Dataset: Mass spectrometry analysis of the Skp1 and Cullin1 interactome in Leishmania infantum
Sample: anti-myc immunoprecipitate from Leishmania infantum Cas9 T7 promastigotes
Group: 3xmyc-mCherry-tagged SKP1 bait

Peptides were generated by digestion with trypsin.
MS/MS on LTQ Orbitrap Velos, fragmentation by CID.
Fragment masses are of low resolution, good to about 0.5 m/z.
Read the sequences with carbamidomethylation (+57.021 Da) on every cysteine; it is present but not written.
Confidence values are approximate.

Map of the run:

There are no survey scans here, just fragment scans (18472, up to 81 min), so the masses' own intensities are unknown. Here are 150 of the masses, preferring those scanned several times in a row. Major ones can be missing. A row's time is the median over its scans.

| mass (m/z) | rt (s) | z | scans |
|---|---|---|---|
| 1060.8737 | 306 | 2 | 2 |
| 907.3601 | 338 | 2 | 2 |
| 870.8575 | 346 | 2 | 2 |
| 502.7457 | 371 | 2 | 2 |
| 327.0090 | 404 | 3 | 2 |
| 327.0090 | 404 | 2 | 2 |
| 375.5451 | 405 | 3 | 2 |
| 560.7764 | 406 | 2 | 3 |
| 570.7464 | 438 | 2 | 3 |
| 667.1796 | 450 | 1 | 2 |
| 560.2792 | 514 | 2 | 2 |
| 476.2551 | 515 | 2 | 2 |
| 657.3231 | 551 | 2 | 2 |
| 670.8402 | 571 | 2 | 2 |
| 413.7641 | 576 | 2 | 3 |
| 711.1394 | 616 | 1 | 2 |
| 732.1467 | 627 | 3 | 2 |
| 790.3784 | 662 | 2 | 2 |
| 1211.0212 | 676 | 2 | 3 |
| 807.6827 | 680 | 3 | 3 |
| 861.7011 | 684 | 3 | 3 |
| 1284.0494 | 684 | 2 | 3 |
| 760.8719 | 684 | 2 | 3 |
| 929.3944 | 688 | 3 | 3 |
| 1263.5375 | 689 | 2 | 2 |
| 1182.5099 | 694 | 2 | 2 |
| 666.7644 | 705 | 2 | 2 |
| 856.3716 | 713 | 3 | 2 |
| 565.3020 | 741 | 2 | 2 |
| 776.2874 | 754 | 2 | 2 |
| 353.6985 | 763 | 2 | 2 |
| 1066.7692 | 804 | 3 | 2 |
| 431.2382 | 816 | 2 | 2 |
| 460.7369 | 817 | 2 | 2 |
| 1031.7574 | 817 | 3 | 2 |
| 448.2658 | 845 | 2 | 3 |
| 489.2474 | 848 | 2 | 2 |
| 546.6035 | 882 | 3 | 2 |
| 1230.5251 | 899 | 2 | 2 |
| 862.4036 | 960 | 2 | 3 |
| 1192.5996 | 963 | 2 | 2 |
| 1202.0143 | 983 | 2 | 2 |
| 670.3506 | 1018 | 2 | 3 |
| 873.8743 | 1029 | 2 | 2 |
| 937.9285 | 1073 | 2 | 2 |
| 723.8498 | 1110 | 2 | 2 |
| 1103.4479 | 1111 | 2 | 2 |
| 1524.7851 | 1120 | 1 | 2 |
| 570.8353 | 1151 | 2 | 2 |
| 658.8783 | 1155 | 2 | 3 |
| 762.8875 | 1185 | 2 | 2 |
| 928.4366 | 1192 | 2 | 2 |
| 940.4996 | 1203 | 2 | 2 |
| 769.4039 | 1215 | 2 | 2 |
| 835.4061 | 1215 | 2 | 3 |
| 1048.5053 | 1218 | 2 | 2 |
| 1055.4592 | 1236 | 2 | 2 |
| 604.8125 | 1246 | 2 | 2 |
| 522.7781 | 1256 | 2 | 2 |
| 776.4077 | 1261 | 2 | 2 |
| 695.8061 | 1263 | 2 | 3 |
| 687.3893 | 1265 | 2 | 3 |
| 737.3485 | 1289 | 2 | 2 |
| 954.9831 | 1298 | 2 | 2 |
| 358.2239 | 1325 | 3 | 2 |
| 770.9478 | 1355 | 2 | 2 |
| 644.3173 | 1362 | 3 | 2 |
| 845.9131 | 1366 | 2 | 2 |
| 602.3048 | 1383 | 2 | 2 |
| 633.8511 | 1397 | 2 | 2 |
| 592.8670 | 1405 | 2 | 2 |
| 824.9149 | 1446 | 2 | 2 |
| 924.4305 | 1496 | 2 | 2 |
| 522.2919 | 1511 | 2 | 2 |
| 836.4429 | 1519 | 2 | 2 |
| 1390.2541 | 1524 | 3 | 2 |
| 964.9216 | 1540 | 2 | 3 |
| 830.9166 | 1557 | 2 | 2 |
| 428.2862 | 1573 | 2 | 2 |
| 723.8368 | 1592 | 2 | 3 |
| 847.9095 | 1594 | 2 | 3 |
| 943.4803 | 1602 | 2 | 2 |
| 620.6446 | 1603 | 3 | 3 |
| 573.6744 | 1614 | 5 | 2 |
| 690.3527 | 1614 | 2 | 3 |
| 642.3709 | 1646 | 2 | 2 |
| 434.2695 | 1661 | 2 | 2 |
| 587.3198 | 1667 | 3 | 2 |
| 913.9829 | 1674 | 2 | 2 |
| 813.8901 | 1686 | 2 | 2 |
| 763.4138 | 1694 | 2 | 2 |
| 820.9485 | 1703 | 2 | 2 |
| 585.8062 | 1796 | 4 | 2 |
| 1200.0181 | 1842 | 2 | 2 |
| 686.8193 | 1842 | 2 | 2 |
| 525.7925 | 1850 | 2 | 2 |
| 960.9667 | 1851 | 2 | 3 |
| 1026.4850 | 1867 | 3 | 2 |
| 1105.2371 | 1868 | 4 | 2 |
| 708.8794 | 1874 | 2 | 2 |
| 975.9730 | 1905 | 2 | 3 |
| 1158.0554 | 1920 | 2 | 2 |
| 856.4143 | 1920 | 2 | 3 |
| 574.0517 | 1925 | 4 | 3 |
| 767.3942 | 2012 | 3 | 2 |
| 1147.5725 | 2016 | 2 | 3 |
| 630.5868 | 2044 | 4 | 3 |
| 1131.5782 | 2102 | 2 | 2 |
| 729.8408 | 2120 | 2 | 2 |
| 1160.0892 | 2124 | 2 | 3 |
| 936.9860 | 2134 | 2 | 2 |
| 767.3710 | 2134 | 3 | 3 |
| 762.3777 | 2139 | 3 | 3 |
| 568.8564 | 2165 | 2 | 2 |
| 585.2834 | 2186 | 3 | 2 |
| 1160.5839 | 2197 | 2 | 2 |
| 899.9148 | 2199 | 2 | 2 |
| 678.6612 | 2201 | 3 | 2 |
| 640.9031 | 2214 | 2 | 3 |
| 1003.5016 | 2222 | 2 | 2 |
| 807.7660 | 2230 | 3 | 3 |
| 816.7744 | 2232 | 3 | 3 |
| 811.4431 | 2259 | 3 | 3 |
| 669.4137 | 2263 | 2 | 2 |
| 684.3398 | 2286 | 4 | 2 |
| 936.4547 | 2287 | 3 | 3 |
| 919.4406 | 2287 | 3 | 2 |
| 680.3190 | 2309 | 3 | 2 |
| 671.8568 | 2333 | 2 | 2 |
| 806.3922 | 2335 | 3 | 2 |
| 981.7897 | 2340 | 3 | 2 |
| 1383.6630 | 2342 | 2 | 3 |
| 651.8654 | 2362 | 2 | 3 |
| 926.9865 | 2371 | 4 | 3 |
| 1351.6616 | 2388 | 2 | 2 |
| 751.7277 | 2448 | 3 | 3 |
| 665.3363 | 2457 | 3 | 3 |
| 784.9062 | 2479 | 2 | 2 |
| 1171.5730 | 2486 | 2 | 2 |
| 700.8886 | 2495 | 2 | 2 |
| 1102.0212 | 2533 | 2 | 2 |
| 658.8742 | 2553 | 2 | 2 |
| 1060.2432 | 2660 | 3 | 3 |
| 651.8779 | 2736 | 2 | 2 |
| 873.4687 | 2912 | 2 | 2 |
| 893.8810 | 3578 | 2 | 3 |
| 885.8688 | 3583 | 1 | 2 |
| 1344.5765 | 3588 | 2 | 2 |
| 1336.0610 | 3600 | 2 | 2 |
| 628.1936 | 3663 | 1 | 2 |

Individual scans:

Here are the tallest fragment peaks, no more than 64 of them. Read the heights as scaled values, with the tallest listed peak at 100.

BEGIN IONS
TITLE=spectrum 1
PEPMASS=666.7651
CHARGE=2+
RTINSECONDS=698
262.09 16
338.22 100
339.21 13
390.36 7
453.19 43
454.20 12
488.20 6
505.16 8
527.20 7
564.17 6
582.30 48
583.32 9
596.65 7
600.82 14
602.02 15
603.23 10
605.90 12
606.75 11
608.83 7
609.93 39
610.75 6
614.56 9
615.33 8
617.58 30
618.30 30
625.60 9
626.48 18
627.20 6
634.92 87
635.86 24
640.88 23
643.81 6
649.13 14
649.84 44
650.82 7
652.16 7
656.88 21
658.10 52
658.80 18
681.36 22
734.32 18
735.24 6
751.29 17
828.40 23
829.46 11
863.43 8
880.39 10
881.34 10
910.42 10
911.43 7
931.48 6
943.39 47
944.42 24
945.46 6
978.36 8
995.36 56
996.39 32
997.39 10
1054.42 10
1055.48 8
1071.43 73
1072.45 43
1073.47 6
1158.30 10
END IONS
Rank 1: NM[Oxidation]QDM[Oxidation]VEDYR, probability 99%
Protein: Keratin, type II cytoskeletal 1 (KRT1, P04264, Homo sapiens) (or a close relative), a common contaminant
Ions assigned: {"338.22": "y2", "453.19": "y3", "582.30": "y4", "681.36": "y5", "828.40": "y6", "943.39": "y7", "1071.43": "y8", "609.93": "y9²⁺", "262.09": "b2", "505.16": "b4", "652.16": "b5", "751.29": "b6", "880.39": "b7", "995.36": "b8", "1158.30": "b9", "564.17": "y4-H2O", "1054.42": "y8-NH3", "527.20": "y8-H2O²⁺", "488.20": "b4-NH3", "734.32": "b6-NH3", "863.43": "b7-NH3", "978.36": "b8-NH3", "658.10": "p-H2O²⁺", "454.20": "y3 isotope", "583.32": "y4 isotope", "735.24": "b6-NH3 isotope", "829.46": "y6 isotope", "944.42": "y7 isotope", "996.39": "b8 isotope", "1055.48": "y8-NH3 isotope", "1072.45": "y8 isotope"}

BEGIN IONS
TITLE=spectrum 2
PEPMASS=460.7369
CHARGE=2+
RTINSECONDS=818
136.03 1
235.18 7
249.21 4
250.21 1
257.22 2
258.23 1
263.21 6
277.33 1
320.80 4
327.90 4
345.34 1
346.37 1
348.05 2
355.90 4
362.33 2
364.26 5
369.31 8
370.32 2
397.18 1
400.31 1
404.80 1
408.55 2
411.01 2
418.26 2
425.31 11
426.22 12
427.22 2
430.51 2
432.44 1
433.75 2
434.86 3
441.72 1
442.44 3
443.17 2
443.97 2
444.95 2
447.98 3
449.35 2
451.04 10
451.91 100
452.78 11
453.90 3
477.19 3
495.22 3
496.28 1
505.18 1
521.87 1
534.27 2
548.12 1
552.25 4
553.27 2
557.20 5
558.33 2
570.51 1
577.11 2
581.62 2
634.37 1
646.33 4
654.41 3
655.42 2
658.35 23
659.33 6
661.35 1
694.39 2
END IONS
Rank 1: VYTMGPPR, probability 98%
Ions assigned: {"369.31": "y3", "426.22": "y4", "557.20": "y5", "658.35": "y6", "263.21": "b2", "364.26": "b3", "495.22": "b4", "552.25": "b5", "477.19": "b4-H2O", "235.18": "a2", "451.91": "p-H2O²⁺", "370.32": "y3 isotope", "427.22": "y4 isotope", "553.27": "b5 isotope", "558.33": "y5 isotope", "659.33": "y6 isotope"}

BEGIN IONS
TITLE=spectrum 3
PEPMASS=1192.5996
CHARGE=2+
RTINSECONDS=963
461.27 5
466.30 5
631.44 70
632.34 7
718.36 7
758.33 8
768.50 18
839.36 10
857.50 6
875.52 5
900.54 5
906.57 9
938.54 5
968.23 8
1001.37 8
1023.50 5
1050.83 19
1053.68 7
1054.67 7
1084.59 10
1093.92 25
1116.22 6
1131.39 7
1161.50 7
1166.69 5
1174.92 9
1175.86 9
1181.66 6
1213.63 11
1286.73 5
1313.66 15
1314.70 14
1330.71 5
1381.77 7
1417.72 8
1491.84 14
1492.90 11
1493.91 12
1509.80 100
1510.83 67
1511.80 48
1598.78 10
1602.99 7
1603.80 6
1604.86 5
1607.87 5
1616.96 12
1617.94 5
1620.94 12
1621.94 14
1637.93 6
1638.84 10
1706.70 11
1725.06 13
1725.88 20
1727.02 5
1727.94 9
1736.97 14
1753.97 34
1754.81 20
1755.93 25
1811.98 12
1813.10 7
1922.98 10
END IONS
Rank 1: VVSVTSSSQPVTCNVAHPATNTK, probability 90%
Ions assigned: {"631.44": "y6", "768.50": "y7", "839.36": "y8", "938.54": "y9", "1313.66": "y12", "1509.80": "y14", "1637.93": "y15", "1725.06": "y16", "1811.98": "y17", "906.57": "y17²⁺", "1093.92": "y21²⁺", "875.52": "b9", "1616.96": "b16", "1753.97": "b17", "1491.84": "y14-H2O", "1620.94": "y15-NH3", "1084.59": "y21-H2O²⁺", "857.50": "b9-H2O", "1053.68": "b11-H2O", "1598.78": "b16-H2O", "1736.97": "b17-NH3", "632.34": "y6 isotope", "1492.90": "y14-H2O isotope", "1510.83": "y14 isotope", "1617.94": "b16 isotope", "1621.94": "y15-NH3 isotope", "1754.81": "b17 isotope", "1813.10": "y17 isotope"}

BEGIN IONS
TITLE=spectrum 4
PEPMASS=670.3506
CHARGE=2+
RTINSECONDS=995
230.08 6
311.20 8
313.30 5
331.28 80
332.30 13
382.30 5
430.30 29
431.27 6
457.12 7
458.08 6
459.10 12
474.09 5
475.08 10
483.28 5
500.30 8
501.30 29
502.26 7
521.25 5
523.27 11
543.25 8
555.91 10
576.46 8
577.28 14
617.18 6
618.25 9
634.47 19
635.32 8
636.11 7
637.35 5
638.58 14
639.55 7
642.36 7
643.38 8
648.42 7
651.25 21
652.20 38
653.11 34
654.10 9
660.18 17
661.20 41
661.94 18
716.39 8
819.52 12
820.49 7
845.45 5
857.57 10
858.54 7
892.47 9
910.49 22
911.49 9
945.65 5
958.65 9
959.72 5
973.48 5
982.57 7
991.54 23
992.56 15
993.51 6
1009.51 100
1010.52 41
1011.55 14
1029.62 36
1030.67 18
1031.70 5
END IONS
Rank 1: YM[Oxidation]ATSQVLVPSK, probability 99%
Ions assigned: {"331.28": "y3", "430.30": "y4", "543.25": "y5", "642.36": "y6", "857.57": "y8", "958.65": "y9", "1029.62": "y10", "311.20": "b2", "382.30": "b3", "483.28": "b4", "910.49": "b8", "1009.51": "b9", "892.47": "b8-H2O", "991.54": "b9-H2O", "661.20": "p-H2O²⁺", "431.27": "y4 isotope", "911.49": "b8 isotope", "959.72": "y9 isotope", "992.56": "b9-H2O isotope", "1010.52": "b9 isotope", "1030.67": "y10 isotope"}

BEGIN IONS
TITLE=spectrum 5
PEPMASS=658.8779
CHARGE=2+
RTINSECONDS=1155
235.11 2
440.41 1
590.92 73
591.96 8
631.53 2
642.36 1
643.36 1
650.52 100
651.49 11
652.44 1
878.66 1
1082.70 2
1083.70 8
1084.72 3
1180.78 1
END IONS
Rank 1: HPPAVYVLPPAR, probability 90%
Ions assigned: {"440.41": "y4", "235.11": "b2"}

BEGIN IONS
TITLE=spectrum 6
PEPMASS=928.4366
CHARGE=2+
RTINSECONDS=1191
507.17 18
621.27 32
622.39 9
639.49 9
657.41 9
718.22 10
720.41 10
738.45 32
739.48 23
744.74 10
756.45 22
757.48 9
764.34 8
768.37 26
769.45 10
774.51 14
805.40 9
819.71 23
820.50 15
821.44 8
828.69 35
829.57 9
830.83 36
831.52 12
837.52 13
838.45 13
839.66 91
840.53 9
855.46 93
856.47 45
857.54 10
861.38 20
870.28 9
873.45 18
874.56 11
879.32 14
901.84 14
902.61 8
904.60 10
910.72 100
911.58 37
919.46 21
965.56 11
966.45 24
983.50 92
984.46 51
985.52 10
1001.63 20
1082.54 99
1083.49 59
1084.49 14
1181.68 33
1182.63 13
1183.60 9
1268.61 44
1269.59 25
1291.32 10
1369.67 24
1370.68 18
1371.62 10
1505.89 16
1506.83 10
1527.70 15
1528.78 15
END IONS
Rank 1: VTQGTTSVVQSFNRGDC, probability 99%
Ions assigned: {"507.17": "y4", "621.27": "y5", "768.37": "y6", "855.46": "y7", "983.50": "y8", "1082.54": "y9", "1181.68": "y10", "1268.61": "y11", "1369.67": "y12", "1527.70": "y14", "828.69": "y15²⁺", "774.51": "b8", "873.45": "b9", "1001.63": "b10", "1505.89": "b14", "839.66": "b16²⁺", "966.45": "y8-NH3", "657.41": "b7-H2O", "756.45": "b8-H2O", "919.46": "p-H2O²⁺", "622.39": "y5 isotope", "769.45": "y6 isotope", "856.47": "y7 isotope", "874.56": "b9 isotope", "984.46": "y8 isotope", "1083.49": "y9 isotope", "1182.63": "y10 isotope", "1269.59": "y11 isotope", "1370.68": "y12 isotope", "1506.83": "b14 isotope", "1528.78": "y14 isotope"}

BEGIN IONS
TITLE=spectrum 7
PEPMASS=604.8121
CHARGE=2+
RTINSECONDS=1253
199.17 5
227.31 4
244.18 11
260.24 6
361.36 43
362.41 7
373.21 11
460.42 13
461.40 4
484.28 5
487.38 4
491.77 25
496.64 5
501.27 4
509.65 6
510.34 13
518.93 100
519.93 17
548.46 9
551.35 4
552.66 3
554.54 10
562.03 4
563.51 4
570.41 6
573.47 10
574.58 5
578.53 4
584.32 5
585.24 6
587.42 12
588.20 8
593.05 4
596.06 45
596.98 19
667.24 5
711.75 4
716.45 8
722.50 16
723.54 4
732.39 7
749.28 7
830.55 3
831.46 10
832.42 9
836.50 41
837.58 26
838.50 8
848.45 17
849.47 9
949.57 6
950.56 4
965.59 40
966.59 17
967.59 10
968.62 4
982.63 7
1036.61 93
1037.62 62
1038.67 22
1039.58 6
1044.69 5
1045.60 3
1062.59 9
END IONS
Rank 1: TAAENDFVTLK, probability 99%
Protein: Keratin, type II cytoskeletal 2 epidermal (KRT2, P35908, Homo sapiens) (or a close relative), a common contaminant
Ions assigned: {"260.24": "y2", "361.36": "y3", "460.42": "y4", "722.50": "y6", "836.50": "y7", "965.59": "y8", "1036.61": "y9", "518.93": "y9²⁺", "554.54": "y10²⁺", "244.18": "b3", "373.21": "b4", "487.38": "b5", "749.28": "b7", "848.45": "b8", "949.57": "b9", "1062.59": "b10", "584.32": "b6-H2O", "585.24": "b6-NH3", "732.39": "b7-NH3", "830.55": "b8-H2O", "831.46": "b8-NH3", "1044.69": "b10-H2O", "596.06": "p-H2O²⁺", "362.41": "y3 isotope", "461.40": "y4 isotope", "723.54": "y6 isotope", "837.58": "y7 isotope", "849.47": "b8 isotope", "950.56": "b9 isotope", "966.59": "y8 isotope", "1037.62": "y9 isotope"}

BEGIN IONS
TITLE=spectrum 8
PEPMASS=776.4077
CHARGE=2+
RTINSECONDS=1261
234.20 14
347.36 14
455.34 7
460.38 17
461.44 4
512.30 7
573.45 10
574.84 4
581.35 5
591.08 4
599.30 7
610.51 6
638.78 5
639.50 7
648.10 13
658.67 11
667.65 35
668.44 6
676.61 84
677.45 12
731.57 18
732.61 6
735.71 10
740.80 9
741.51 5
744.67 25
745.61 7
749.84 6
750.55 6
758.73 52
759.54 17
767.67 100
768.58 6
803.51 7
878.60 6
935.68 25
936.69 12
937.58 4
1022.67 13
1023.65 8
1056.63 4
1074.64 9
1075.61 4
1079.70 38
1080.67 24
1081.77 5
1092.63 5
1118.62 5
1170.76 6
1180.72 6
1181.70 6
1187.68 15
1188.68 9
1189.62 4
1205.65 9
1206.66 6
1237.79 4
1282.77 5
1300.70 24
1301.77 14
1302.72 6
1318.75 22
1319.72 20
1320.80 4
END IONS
Rank 1: SLGGGTGSGM[Oxidation]GTLLISK, probability 99%
Protein: Tubulin beta chain (LINF_080017700, A0A6L0WTB9)
Ions assigned: {"234.20": "y2", "347.36": "y3", "460.38": "y4", "573.45": "y5", "731.57": "y7", "935.68": "y9", "1022.67": "y10", "1079.70": "y11", "1180.72": "y12", "591.08": "y12²⁺", "1237.79": "y13", "648.10": "y14²⁺", "676.61": "y15²⁺", "1092.63": "b13", "1205.65": "b14", "1318.75": "b15", "667.65": "y15-H2O²⁺", "455.34": "b6-H2O", "512.30": "b7-H2O", "599.30": "b8-H2O", "803.51": "b10-H2O", "1074.64": "b13-H2O", "1187.68": "b14-H2O", "1300.70": "b15-H2O", "767.67": "p-H2O²⁺", "461.44": "y4 isotope", "732.61": "y7 isotope", "936.69": "y9 isotope", "1023.65": "y10 isotope", "1080.67": "y11 isotope", "1188.68": "b14-H2O isotope", "1206.66": "b14 isotope", "1301.77": "b15-H2O isotope", "1319.72": "b15 isotope"}

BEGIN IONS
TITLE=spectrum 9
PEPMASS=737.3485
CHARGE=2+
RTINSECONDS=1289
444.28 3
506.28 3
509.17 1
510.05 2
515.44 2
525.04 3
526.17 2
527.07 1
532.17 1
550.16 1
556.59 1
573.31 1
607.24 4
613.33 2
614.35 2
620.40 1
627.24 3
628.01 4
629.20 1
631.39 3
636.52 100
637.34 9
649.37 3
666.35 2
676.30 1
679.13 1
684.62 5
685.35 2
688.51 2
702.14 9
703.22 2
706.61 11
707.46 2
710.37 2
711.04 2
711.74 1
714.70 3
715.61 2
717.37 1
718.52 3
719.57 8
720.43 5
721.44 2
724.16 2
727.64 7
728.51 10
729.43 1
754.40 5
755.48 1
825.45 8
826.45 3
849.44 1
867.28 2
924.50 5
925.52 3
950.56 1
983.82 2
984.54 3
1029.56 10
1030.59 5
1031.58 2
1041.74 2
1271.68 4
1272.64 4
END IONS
Rank 1: TTPSYVAFTDSER, probability 99%
Protein: Heat shock 70 kDa protein (LINJ_28_3060, E9AHH1)
Ions assigned: {"506.28": "y4", "607.24": "y5", "754.40": "y6", "825.45": "y7", "924.50": "y8", "636.52": "y11²⁺", "649.37": "b6", "720.43": "b7", "631.39": "b6-H2O", "728.51": "p-H2O²⁺", "721.44": "b7 isotope", "755.48": "y6 isotope", "826.45": "y7 isotope", "925.52": "y8 isotope"}

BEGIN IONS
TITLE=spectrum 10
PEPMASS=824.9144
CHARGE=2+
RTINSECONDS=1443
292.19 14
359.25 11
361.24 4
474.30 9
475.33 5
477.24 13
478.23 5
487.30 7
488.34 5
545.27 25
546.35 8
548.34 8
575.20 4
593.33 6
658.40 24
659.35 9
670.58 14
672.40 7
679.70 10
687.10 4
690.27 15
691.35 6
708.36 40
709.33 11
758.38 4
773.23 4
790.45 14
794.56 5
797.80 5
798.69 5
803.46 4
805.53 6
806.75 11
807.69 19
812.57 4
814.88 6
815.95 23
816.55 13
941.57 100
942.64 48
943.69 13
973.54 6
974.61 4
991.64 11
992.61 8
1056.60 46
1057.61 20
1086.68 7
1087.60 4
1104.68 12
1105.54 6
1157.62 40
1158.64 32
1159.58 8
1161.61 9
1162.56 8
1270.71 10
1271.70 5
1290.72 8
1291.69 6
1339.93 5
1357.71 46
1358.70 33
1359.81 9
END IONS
Rank 1: YQSLTDPSVLGESPR, probability 99%
Protein: Heat shock protein 83-1 (HSP83-1, Q25293)
Ions assigned: {"359.25": "y3", "488.34": "y4", "545.27": "y5", "658.40": "y6", "941.57": "y9", "1056.60": "y10", "1157.62": "y11", "1270.71": "y12", "1357.71": "y13", "679.70": "y13²⁺", "292.19": "b2", "593.33": "b5", "708.36": "b6", "805.53": "b7", "991.64": "b9", "1104.68": "b10", "1161.61": "b11", "1290.72": "b12", "670.58": "y13-H2O²⁺", "361.24": "b3-H2O", "474.30": "b4-H2O", "575.20": "b5-H2O", "690.27": "b6-H2O", "973.54": "b9-H2O", "1086.68": "b10-H2O", "815.95": "p-H2O²⁺", "546.35": "y5 isotope", "659.35": "y6 isotope", "709.33": "b6 isotope", "942.64": "y9 isotope", "992.61": "b9 isotope", "1057.61": "y10 isotope", "1105.54": "b10 isotope", "1158.64": "y11 isotope", "1162.56": "b11 isotope", "1271.70": "y12 isotope", "1291.69": "b12 isotope", "1358.70": "y13 isotope"}

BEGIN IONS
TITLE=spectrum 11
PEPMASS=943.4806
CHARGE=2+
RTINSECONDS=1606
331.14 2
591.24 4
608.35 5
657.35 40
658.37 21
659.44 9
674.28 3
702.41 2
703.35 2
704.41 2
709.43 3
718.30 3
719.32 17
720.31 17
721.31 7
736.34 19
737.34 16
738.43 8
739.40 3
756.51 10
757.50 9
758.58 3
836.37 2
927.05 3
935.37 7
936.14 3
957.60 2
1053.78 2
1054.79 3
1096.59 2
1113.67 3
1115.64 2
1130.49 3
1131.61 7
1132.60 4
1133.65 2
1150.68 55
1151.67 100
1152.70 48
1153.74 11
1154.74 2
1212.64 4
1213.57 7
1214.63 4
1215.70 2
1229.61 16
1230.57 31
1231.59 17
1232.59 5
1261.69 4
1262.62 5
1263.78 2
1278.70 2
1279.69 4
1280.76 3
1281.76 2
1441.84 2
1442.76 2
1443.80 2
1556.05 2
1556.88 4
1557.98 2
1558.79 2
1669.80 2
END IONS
Rank 1: CGINYQPPTVVPGGDLAK, probability 90%
Protein: Tubulin alpha chain (LINJ_13_1460, E9AGK7)
Ions assigned: {"657.35": "y7", "756.51": "y8", "1150.68": "y12", "1278.70": "y13", "1441.84": "y14", "608.35": "b5", "736.34": "b6", "1130.49": "b10", "1229.61": "b11", "1261.69": "y13-NH3", "591.24": "b5-NH3", "718.30": "b6-H2O", "719.32": "b6-NH3", "1113.67": "b10-NH3", "1212.64": "b11-NH3", "658.37": "y7 isotope", "1442.76": "y14 isotope"}

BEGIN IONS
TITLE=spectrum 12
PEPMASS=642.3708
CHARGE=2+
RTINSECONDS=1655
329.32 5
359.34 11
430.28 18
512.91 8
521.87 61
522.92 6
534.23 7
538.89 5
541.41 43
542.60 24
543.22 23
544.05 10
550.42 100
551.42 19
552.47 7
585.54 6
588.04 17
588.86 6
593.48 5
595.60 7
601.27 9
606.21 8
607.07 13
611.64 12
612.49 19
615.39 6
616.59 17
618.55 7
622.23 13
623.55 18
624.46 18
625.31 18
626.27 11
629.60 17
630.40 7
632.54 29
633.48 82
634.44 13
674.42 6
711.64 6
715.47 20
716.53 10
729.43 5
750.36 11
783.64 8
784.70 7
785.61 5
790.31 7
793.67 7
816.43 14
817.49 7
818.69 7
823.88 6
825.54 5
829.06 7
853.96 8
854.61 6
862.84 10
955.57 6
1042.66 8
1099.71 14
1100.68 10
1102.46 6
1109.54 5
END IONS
Rank 1: ALGPETATLAALR, probability 99%
Protein: Hypothetical_protein_-_conserved (LINF_350031300, A0A6L0XQK9)
Ions assigned: {"359.34": "y3", "430.28": "y4", "543.22": "y5", "715.47": "y7", "816.43": "y8", "1042.66": "y10", "521.87": "y10²⁺", "1099.71": "y11", "550.42": "y11²⁺", "607.07": "y12²⁺", "854.61": "b9", "1109.54": "b12", "622.23": "b7-H2O", "633.48": "p-H2O²⁺", "544.05": "y5 isotope", "716.53": "y7 isotope", "817.49": "y8 isotope", "1100.68": "y11 isotope"}

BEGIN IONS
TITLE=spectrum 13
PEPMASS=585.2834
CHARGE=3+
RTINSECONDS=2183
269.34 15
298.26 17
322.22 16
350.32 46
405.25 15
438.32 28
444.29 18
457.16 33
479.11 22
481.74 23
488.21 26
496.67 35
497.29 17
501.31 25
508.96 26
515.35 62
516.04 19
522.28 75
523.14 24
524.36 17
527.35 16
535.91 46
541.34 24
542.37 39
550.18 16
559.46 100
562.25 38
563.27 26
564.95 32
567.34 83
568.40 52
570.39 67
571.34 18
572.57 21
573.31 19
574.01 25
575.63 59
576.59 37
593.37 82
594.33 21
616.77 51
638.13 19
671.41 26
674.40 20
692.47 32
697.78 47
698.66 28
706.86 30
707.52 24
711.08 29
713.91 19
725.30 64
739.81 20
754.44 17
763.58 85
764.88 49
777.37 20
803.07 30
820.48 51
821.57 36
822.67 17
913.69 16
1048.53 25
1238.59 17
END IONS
Rank 1: DLLDLTCACVASM[Oxidation]IR, probability 99%
Protein: SKP1-like_protein (LINF_110018100, A0A6L0WK79)
Ions assigned: {"522.28": "y4", "593.37": "y5", "692.47": "y6", "542.37": "y9²⁺", "706.86": "y12²⁺", "763.58": "y13²⁺", "457.16": "b4", "570.39": "b5", "671.41": "b6", "616.77": "b11²⁺", "674.40": "y6-H2O", "754.44": "y13-H2O²⁺", "523.14": "y4 isotope", "571.34": "b5 isotope", "594.33": "y5 isotope"}

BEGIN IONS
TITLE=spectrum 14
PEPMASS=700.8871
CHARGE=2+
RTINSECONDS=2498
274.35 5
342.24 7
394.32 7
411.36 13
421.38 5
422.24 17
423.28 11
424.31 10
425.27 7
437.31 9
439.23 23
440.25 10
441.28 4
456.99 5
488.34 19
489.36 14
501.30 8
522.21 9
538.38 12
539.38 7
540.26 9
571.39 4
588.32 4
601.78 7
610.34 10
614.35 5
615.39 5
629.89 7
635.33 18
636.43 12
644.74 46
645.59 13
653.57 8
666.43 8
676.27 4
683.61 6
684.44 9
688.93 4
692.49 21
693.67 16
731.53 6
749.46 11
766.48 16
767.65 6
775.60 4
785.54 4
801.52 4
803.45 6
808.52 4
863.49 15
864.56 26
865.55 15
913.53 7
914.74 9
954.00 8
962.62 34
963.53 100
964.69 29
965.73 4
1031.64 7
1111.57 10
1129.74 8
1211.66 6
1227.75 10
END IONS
Rank 1: GGPNIVDLFDVVR, probability 90%
Protein: non-specific serine/threonine protein kinase (LINF_350022200, A0A6L0Y0Q9)
Ions assigned: {"274.35": "y2", "488.34": "y4", "863.49": "y7", "962.62": "y8", "439.23": "b5", "538.38": "b6", "766.48": "b8", "913.53": "b9", "731.53": "y6-NH3", "421.38": "b5-H2O", "422.24": "b5-NH3", "749.46": "b8-NH3", "411.36": "a5", "635.33": "y5 or b7-H2O", "767.65": "b8 isotope"}

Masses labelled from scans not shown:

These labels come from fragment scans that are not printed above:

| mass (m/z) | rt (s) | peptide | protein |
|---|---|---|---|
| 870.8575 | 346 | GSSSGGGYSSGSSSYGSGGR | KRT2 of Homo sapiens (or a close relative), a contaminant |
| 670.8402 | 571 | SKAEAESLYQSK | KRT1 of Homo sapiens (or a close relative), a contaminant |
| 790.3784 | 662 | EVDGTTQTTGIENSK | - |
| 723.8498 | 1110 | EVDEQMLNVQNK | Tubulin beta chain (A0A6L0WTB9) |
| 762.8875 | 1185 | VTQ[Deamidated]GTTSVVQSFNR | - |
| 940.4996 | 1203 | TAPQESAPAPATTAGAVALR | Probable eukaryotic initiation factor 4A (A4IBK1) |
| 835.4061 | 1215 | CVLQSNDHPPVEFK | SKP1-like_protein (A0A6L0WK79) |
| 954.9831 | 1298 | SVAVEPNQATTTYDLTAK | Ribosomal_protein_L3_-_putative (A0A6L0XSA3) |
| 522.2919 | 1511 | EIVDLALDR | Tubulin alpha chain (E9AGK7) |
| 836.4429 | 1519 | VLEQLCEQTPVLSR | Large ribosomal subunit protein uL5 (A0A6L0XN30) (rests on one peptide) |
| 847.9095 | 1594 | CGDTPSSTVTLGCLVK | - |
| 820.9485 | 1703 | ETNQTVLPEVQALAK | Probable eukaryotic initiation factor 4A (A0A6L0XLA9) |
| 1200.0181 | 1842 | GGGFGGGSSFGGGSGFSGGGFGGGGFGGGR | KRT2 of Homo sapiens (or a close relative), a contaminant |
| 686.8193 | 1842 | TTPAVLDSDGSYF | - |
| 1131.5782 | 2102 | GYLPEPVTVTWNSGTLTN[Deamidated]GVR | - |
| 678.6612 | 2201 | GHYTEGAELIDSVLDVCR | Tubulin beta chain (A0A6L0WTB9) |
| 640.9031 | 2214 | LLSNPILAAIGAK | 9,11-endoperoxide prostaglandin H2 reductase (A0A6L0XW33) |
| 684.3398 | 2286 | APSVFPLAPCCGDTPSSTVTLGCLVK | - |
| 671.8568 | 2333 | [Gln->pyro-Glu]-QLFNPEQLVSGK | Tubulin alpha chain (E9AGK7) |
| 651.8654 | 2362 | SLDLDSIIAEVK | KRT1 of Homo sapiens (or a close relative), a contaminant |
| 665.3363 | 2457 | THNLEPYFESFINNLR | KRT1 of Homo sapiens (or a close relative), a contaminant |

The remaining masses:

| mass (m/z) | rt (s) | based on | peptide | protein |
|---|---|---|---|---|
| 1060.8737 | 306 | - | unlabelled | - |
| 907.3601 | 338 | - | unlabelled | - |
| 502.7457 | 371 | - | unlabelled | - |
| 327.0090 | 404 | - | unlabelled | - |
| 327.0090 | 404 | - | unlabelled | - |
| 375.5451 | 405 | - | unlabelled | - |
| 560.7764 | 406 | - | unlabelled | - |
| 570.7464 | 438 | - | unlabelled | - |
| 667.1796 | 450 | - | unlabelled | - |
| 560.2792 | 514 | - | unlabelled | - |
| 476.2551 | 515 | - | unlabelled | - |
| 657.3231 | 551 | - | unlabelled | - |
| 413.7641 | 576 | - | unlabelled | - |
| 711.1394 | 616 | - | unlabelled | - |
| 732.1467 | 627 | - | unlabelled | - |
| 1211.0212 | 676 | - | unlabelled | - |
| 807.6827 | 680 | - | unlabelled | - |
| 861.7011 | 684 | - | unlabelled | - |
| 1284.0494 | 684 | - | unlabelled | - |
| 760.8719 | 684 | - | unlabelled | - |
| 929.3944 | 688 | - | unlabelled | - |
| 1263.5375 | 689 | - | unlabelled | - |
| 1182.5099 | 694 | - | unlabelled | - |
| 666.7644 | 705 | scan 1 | NM[Oxidation]QDM[Oxidation]VEDYR | KRT1 of Homo sapiens (or a close relative), a contaminant |
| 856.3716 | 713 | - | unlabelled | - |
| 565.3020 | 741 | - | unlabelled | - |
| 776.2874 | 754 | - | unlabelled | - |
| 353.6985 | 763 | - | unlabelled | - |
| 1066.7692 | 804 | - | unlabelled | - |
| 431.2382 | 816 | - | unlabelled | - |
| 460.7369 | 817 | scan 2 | VYTMGPPR | - |
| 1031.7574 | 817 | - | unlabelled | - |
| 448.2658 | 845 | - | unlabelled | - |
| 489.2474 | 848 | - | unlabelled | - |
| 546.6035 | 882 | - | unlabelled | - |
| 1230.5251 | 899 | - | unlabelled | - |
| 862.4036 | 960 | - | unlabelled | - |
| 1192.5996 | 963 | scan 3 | VVSVTSSSQPVTCNVAHPATNTK | - |
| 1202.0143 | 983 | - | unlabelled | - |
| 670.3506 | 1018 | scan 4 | YM[Oxidation]ATSQVLVPSK | - |
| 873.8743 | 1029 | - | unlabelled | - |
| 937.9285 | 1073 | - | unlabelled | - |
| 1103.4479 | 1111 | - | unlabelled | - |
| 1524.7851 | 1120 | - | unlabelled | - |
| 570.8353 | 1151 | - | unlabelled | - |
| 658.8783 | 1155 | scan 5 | HPPAVYVLPPAR | - |
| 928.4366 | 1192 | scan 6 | VTQGTTSVVQSFNRGDC | - |
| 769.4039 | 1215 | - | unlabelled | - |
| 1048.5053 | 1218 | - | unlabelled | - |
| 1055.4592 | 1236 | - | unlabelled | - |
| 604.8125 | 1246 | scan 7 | TAAENDFVTLK | KRT2 of Homo sapiens (or a close relative), a contaminant |
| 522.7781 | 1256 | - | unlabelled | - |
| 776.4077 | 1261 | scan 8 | SLGGGTGSGM[Oxidation]GTLLISK | Tubulin beta chain (A0A6L0WTB9) |
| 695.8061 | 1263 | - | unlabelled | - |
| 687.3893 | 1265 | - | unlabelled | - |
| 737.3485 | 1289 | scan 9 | TTPSYVAFTDSER | Heat shock 70 kDa protein (E9AHH1) |
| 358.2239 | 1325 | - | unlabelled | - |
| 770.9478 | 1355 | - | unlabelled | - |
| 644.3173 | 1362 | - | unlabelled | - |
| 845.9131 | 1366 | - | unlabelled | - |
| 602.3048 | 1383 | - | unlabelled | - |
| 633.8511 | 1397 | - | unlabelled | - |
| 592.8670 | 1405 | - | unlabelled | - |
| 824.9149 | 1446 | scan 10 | YQSLTDPSVLGESPR | HSP83-1 |
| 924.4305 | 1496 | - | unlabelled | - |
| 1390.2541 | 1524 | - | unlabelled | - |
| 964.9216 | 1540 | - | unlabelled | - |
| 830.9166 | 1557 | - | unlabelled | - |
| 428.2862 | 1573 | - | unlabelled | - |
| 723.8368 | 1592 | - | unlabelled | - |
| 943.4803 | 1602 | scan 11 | CGINYQPPTVVPGGDLAK | Tubulin alpha chain (E9AGK7) |
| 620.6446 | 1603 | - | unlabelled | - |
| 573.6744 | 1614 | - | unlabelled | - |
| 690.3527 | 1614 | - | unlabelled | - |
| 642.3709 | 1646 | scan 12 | ALGPETATLAALR | Hypothetical_protein_-_conserved (A0A6L0XQK9) |
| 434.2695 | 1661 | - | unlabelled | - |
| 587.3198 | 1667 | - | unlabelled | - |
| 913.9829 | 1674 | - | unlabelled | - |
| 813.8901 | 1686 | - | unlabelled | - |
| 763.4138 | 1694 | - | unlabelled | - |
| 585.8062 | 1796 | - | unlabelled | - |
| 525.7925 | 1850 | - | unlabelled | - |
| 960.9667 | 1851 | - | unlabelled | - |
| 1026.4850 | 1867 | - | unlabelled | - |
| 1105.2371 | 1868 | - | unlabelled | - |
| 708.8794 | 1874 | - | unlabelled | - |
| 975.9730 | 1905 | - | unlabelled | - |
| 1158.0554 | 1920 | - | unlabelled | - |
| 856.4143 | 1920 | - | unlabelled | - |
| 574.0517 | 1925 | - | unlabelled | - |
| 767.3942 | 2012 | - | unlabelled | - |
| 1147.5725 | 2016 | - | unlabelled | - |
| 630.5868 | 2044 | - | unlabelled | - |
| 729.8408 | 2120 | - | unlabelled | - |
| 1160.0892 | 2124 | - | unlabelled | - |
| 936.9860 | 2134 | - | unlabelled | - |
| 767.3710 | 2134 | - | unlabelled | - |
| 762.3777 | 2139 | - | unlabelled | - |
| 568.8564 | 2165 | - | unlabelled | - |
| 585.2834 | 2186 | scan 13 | DLLDLTCACVASM[Oxidation]IR | SKP1-like_protein (A0A6L0WK79) |
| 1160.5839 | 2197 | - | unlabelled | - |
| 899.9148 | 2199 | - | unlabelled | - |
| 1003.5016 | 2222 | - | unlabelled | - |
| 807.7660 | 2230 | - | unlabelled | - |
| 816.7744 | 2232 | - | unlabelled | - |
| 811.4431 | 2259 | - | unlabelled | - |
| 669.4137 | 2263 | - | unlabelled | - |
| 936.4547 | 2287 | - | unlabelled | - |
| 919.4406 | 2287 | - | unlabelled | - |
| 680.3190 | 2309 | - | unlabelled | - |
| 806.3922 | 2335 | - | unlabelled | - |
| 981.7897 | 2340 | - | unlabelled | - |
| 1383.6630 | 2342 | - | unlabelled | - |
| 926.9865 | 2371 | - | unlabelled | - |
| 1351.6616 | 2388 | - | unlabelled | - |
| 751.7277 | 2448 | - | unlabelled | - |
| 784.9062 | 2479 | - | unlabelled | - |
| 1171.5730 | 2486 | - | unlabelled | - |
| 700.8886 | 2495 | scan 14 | GGPNIVDLFDVVR | non-specific serine/threonine protein kinase (A0A6L0Y0Q9) |
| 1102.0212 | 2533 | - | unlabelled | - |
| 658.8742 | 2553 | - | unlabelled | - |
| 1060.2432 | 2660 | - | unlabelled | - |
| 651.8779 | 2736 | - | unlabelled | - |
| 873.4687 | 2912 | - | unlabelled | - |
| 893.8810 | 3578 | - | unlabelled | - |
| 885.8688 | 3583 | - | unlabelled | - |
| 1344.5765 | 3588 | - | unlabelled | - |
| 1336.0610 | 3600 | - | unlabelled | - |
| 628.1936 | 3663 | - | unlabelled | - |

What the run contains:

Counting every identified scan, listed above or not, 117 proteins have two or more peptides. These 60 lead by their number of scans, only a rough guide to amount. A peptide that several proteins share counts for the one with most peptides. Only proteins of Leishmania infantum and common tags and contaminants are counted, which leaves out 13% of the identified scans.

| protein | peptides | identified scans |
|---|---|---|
| Trypsin (P00761, Sus scrofa), a common contaminant | 10 | 45 |
| Tubulin beta chain (LINF_080017700, A0A6L0WTB9) | 23 | 40 |
| Keratin, type II cytoskeletal 1 (KRT1, P04264, Homo sapiens), a common contaminant | 22 | 37 |
| Keratin, type II cytoskeletal 2 epidermal (KRT2, P35908, Homo sapiens), a common contaminant | 17 | 25 |
| Keratin, type I cytoskeletal 9 (KRT9, P35527, Homo sapiens), a common contaminant | 18 | 22 |
| Keratin, type I cytoskeletal 10 (KRT10, P13645, Homo sapiens), a common contaminant | 17 | 22 |
| Tubulin alpha chain (LINJ_13_1460, E9AGK7) | 15 | 22 |
| Probable eukaryotic initiation factor 4A (LINF_320009100, A0A6L0XLA9) | 16 | 19 |
| Hypothetical_protein_-_conserved (LINF_320019600, A0A6L0XWU9) | 11 | 15 |
| F-box_domain/F-box-like/Kelch_motif /Galactose_oxidase_-_central_domain_containing_protein_-_putative (LINF_240015400, A0A6L0XEF5) | 12 | 14 |
| 9,11-endoperoxide prostaglandin H2 reductase (LINF_310029700, A0A6L0XW33) | 8 | 14 |
| Protein_kinase_-_putative (LINF_260030900, A0A6L0XH01) | 8 | 13 |
| Cullin-like_protein-like_protein (LINF_240029100, A0A6L0XQK8) | 10 | 12 |
| Oxidoreductase_-_putative (LINF_360050900, A0A6L0Y2L2) | 8 | 12 |
| Cupin-like_domain/JmjC_domain_-_hydroxylase_-_putative (LINF_270019900, A0A6L0XHL7) | 11 | 11 |
| adenylate cyclase (RAC-B2, A4HX85) | 10 | 11 |
| SKP1-like_protein (LINF_110018100, A0A6L0WK79) | 7 | 11 |
| RNA-binding_-_protein_-_putative (LINF_320042200, A0A6L0XNP9) | 9 | 10 |
| Probable eukaryotic initiation factor 4A (LINJ_35_3150, A4IBK1) | 8 | 10 |
| Hypothetical_protein_-_conserved (LINF_250026200, A0A6L0XFI3) | 8 | 10 |
| Tetratricopeptide_repeat_-_putative (LINF_210010900, A0A6L0XCD5) | 8 | 9 |
| 1-phosphatidylinositol 4-kinase (LINJ_34_3370, A4IAC5) | 8 | 9 |
| Cleavage and polyadenylation specificity factor subunit 5 (LINF_260007900, A0A6L0XRY9) | 7 | 8 |
| Elongation factor 1-alpha (LINJ_17_0110, E9AGP5) | 6 | 8 |
| Ribosome_assembly_protein_RRB1_-_putative (LINF_330027700, A0A6L0XQ77) | 4 | 7 |
| Hypothetical_protein_-_conserved (LINF_360032300, A0A6L0Y1Z0) | 6 | 6 |
| Keratin, type I cytoskeletal 14 (KRT14, P02533, Homo sapiens), a common contaminant | 5 | 6 |
| Hypothetical_protein_-_conserved (LINF_140020700, A0A6L0WVU1) | 5 | 6 |
| Ribosomal_protein_L3_-_putative (LINF_320038800, A0A6L0XSA3) | 5 | 6 |
| 60S ribosomal protein L6 (LINF_150018200, A0A6L0WWK5) | 5 | 6 |
| Hypothetical_protein_-_conserved (LINF_080006200, A0A6L0WMY4) | 5 | 5 |
| U3 small nucleolar RNA-associated protein 6 N-terminal domain-containing protein (LINJ_35_1980, A4IB97) | 5 | 5 |
| Hypothetical_protein_-_conserved (LINF_150014400, A0A6L0WUC5) | 5 | 5 |
| Ras-like_small_GTPases_-_putative (LINF_140018100, A0A6L0WRD5) | 5 | 5 |
| Hypothetical_protein_-_conserved (LINF_310012600, A0A6L0XVN2) | 5 | 5 |
| Putative 60S ribosomal protein L7 (LINJ_26_0150, A4I1V4) | 5 | 5 |
| 60S ribosomal protein L7a (LINJ_07_0550, A4HT78) | 4 | 5 |
| Small ribosomal subunit protein uS4 (LINF_070012400, A0A6L0XRV2) | 4 | 5 |
| Small ribosomal subunit protein eS1B (LinJ35.0510, A4IAU1) (or a close relative) | 4 | 4 |
| Keratin, type II cytoskeletal 5 (KRT5, P13647, Homo sapiens), a common contaminant | 4 | 4 |
| Keratin, type II cytoskeletal 6A (KRT6A, P02538, Homo sapiens), a common contaminant | 4 | 4 |
| Filaggrin-2 (FLG2, Q5D862, Homo sapiens), a common contaminant | 4 | 4 |
| Ankyrin_repeats_(Many_copies)/Ankyrin_repeats_(3_ copies)/Ankyrin_repeat_-_putative (LINF_050011500, A0A6L0WLY3) | 4 | 4 |
| RNA helicase (LINJ_07_0130, A4HT33) | 4 | 4 |
| Probable eukaryotic initiation factor 4A (LINF_350008800, A0A6L0XPS4) | 4 | 4 |
| Putative ribosomal protein L1a (LINJ_29_1180, E9AHI5) | 4 | 4 |
| Mut7-C_RNAse_domain_containing_protein_-_putative (LINF_320012500, A0A6L0XWM7) | 4 | 4 |
| cytochrome-b5 reductase (LINJ_22_0590, A4HZV5) | 4 | 4 |
| 60S ribosomal protein L18a (LINF_320014400, A0A6L0XMX3) | 4 | 4 |
| Albumin (ALB, P02769, Bos taurus), a common contaminant | 3 | 4 |
| Heat shock 70 kDa protein (LINJ_28_3060, E9AHH1) | 3 | 4 |
| Sodium stibogluconate resistance protein, putative (LinJ_31_3400, A4I6I2) | 3 | 4 |
| Dihydrolipoamide acetyltransferase component of pyruvate dehydrogenase complex (LINF_050006700, A0A6L0WHQ2) | 3 | 4 |
| 40S_ribosomal_protein_S11_-_putative (LINF_200021000, A0A6L0XBW3) | 3 | 4 |
| Putative 40S ribosomal protein S4 (LINJ_13_1130, A4HVQ1) | 2 | 4 |
| Glutaminyl_cyclase_-_putative (LINF_050014700, A0A6L0WHU8) | 3 | 3 |
| Hypothetical_protein_-_conserved (LINF_330019800, A0A6L0XXY7) | 3 | 3 |
| Trifunctional_enzyme_alpha_subunit_-_mitochondrial_precursor-like_protein (LINF_260020500, A0A6L0XL90) | 3 | 3 |
| Hypothetical_protein_-_conserved (LINF_340013300, A0A6L0XYQ8) | 3 | 3 |
| Hypothetical_protein_-_conserved (LINF_200008500, A0A6L0XCM5) | 3 | 3 |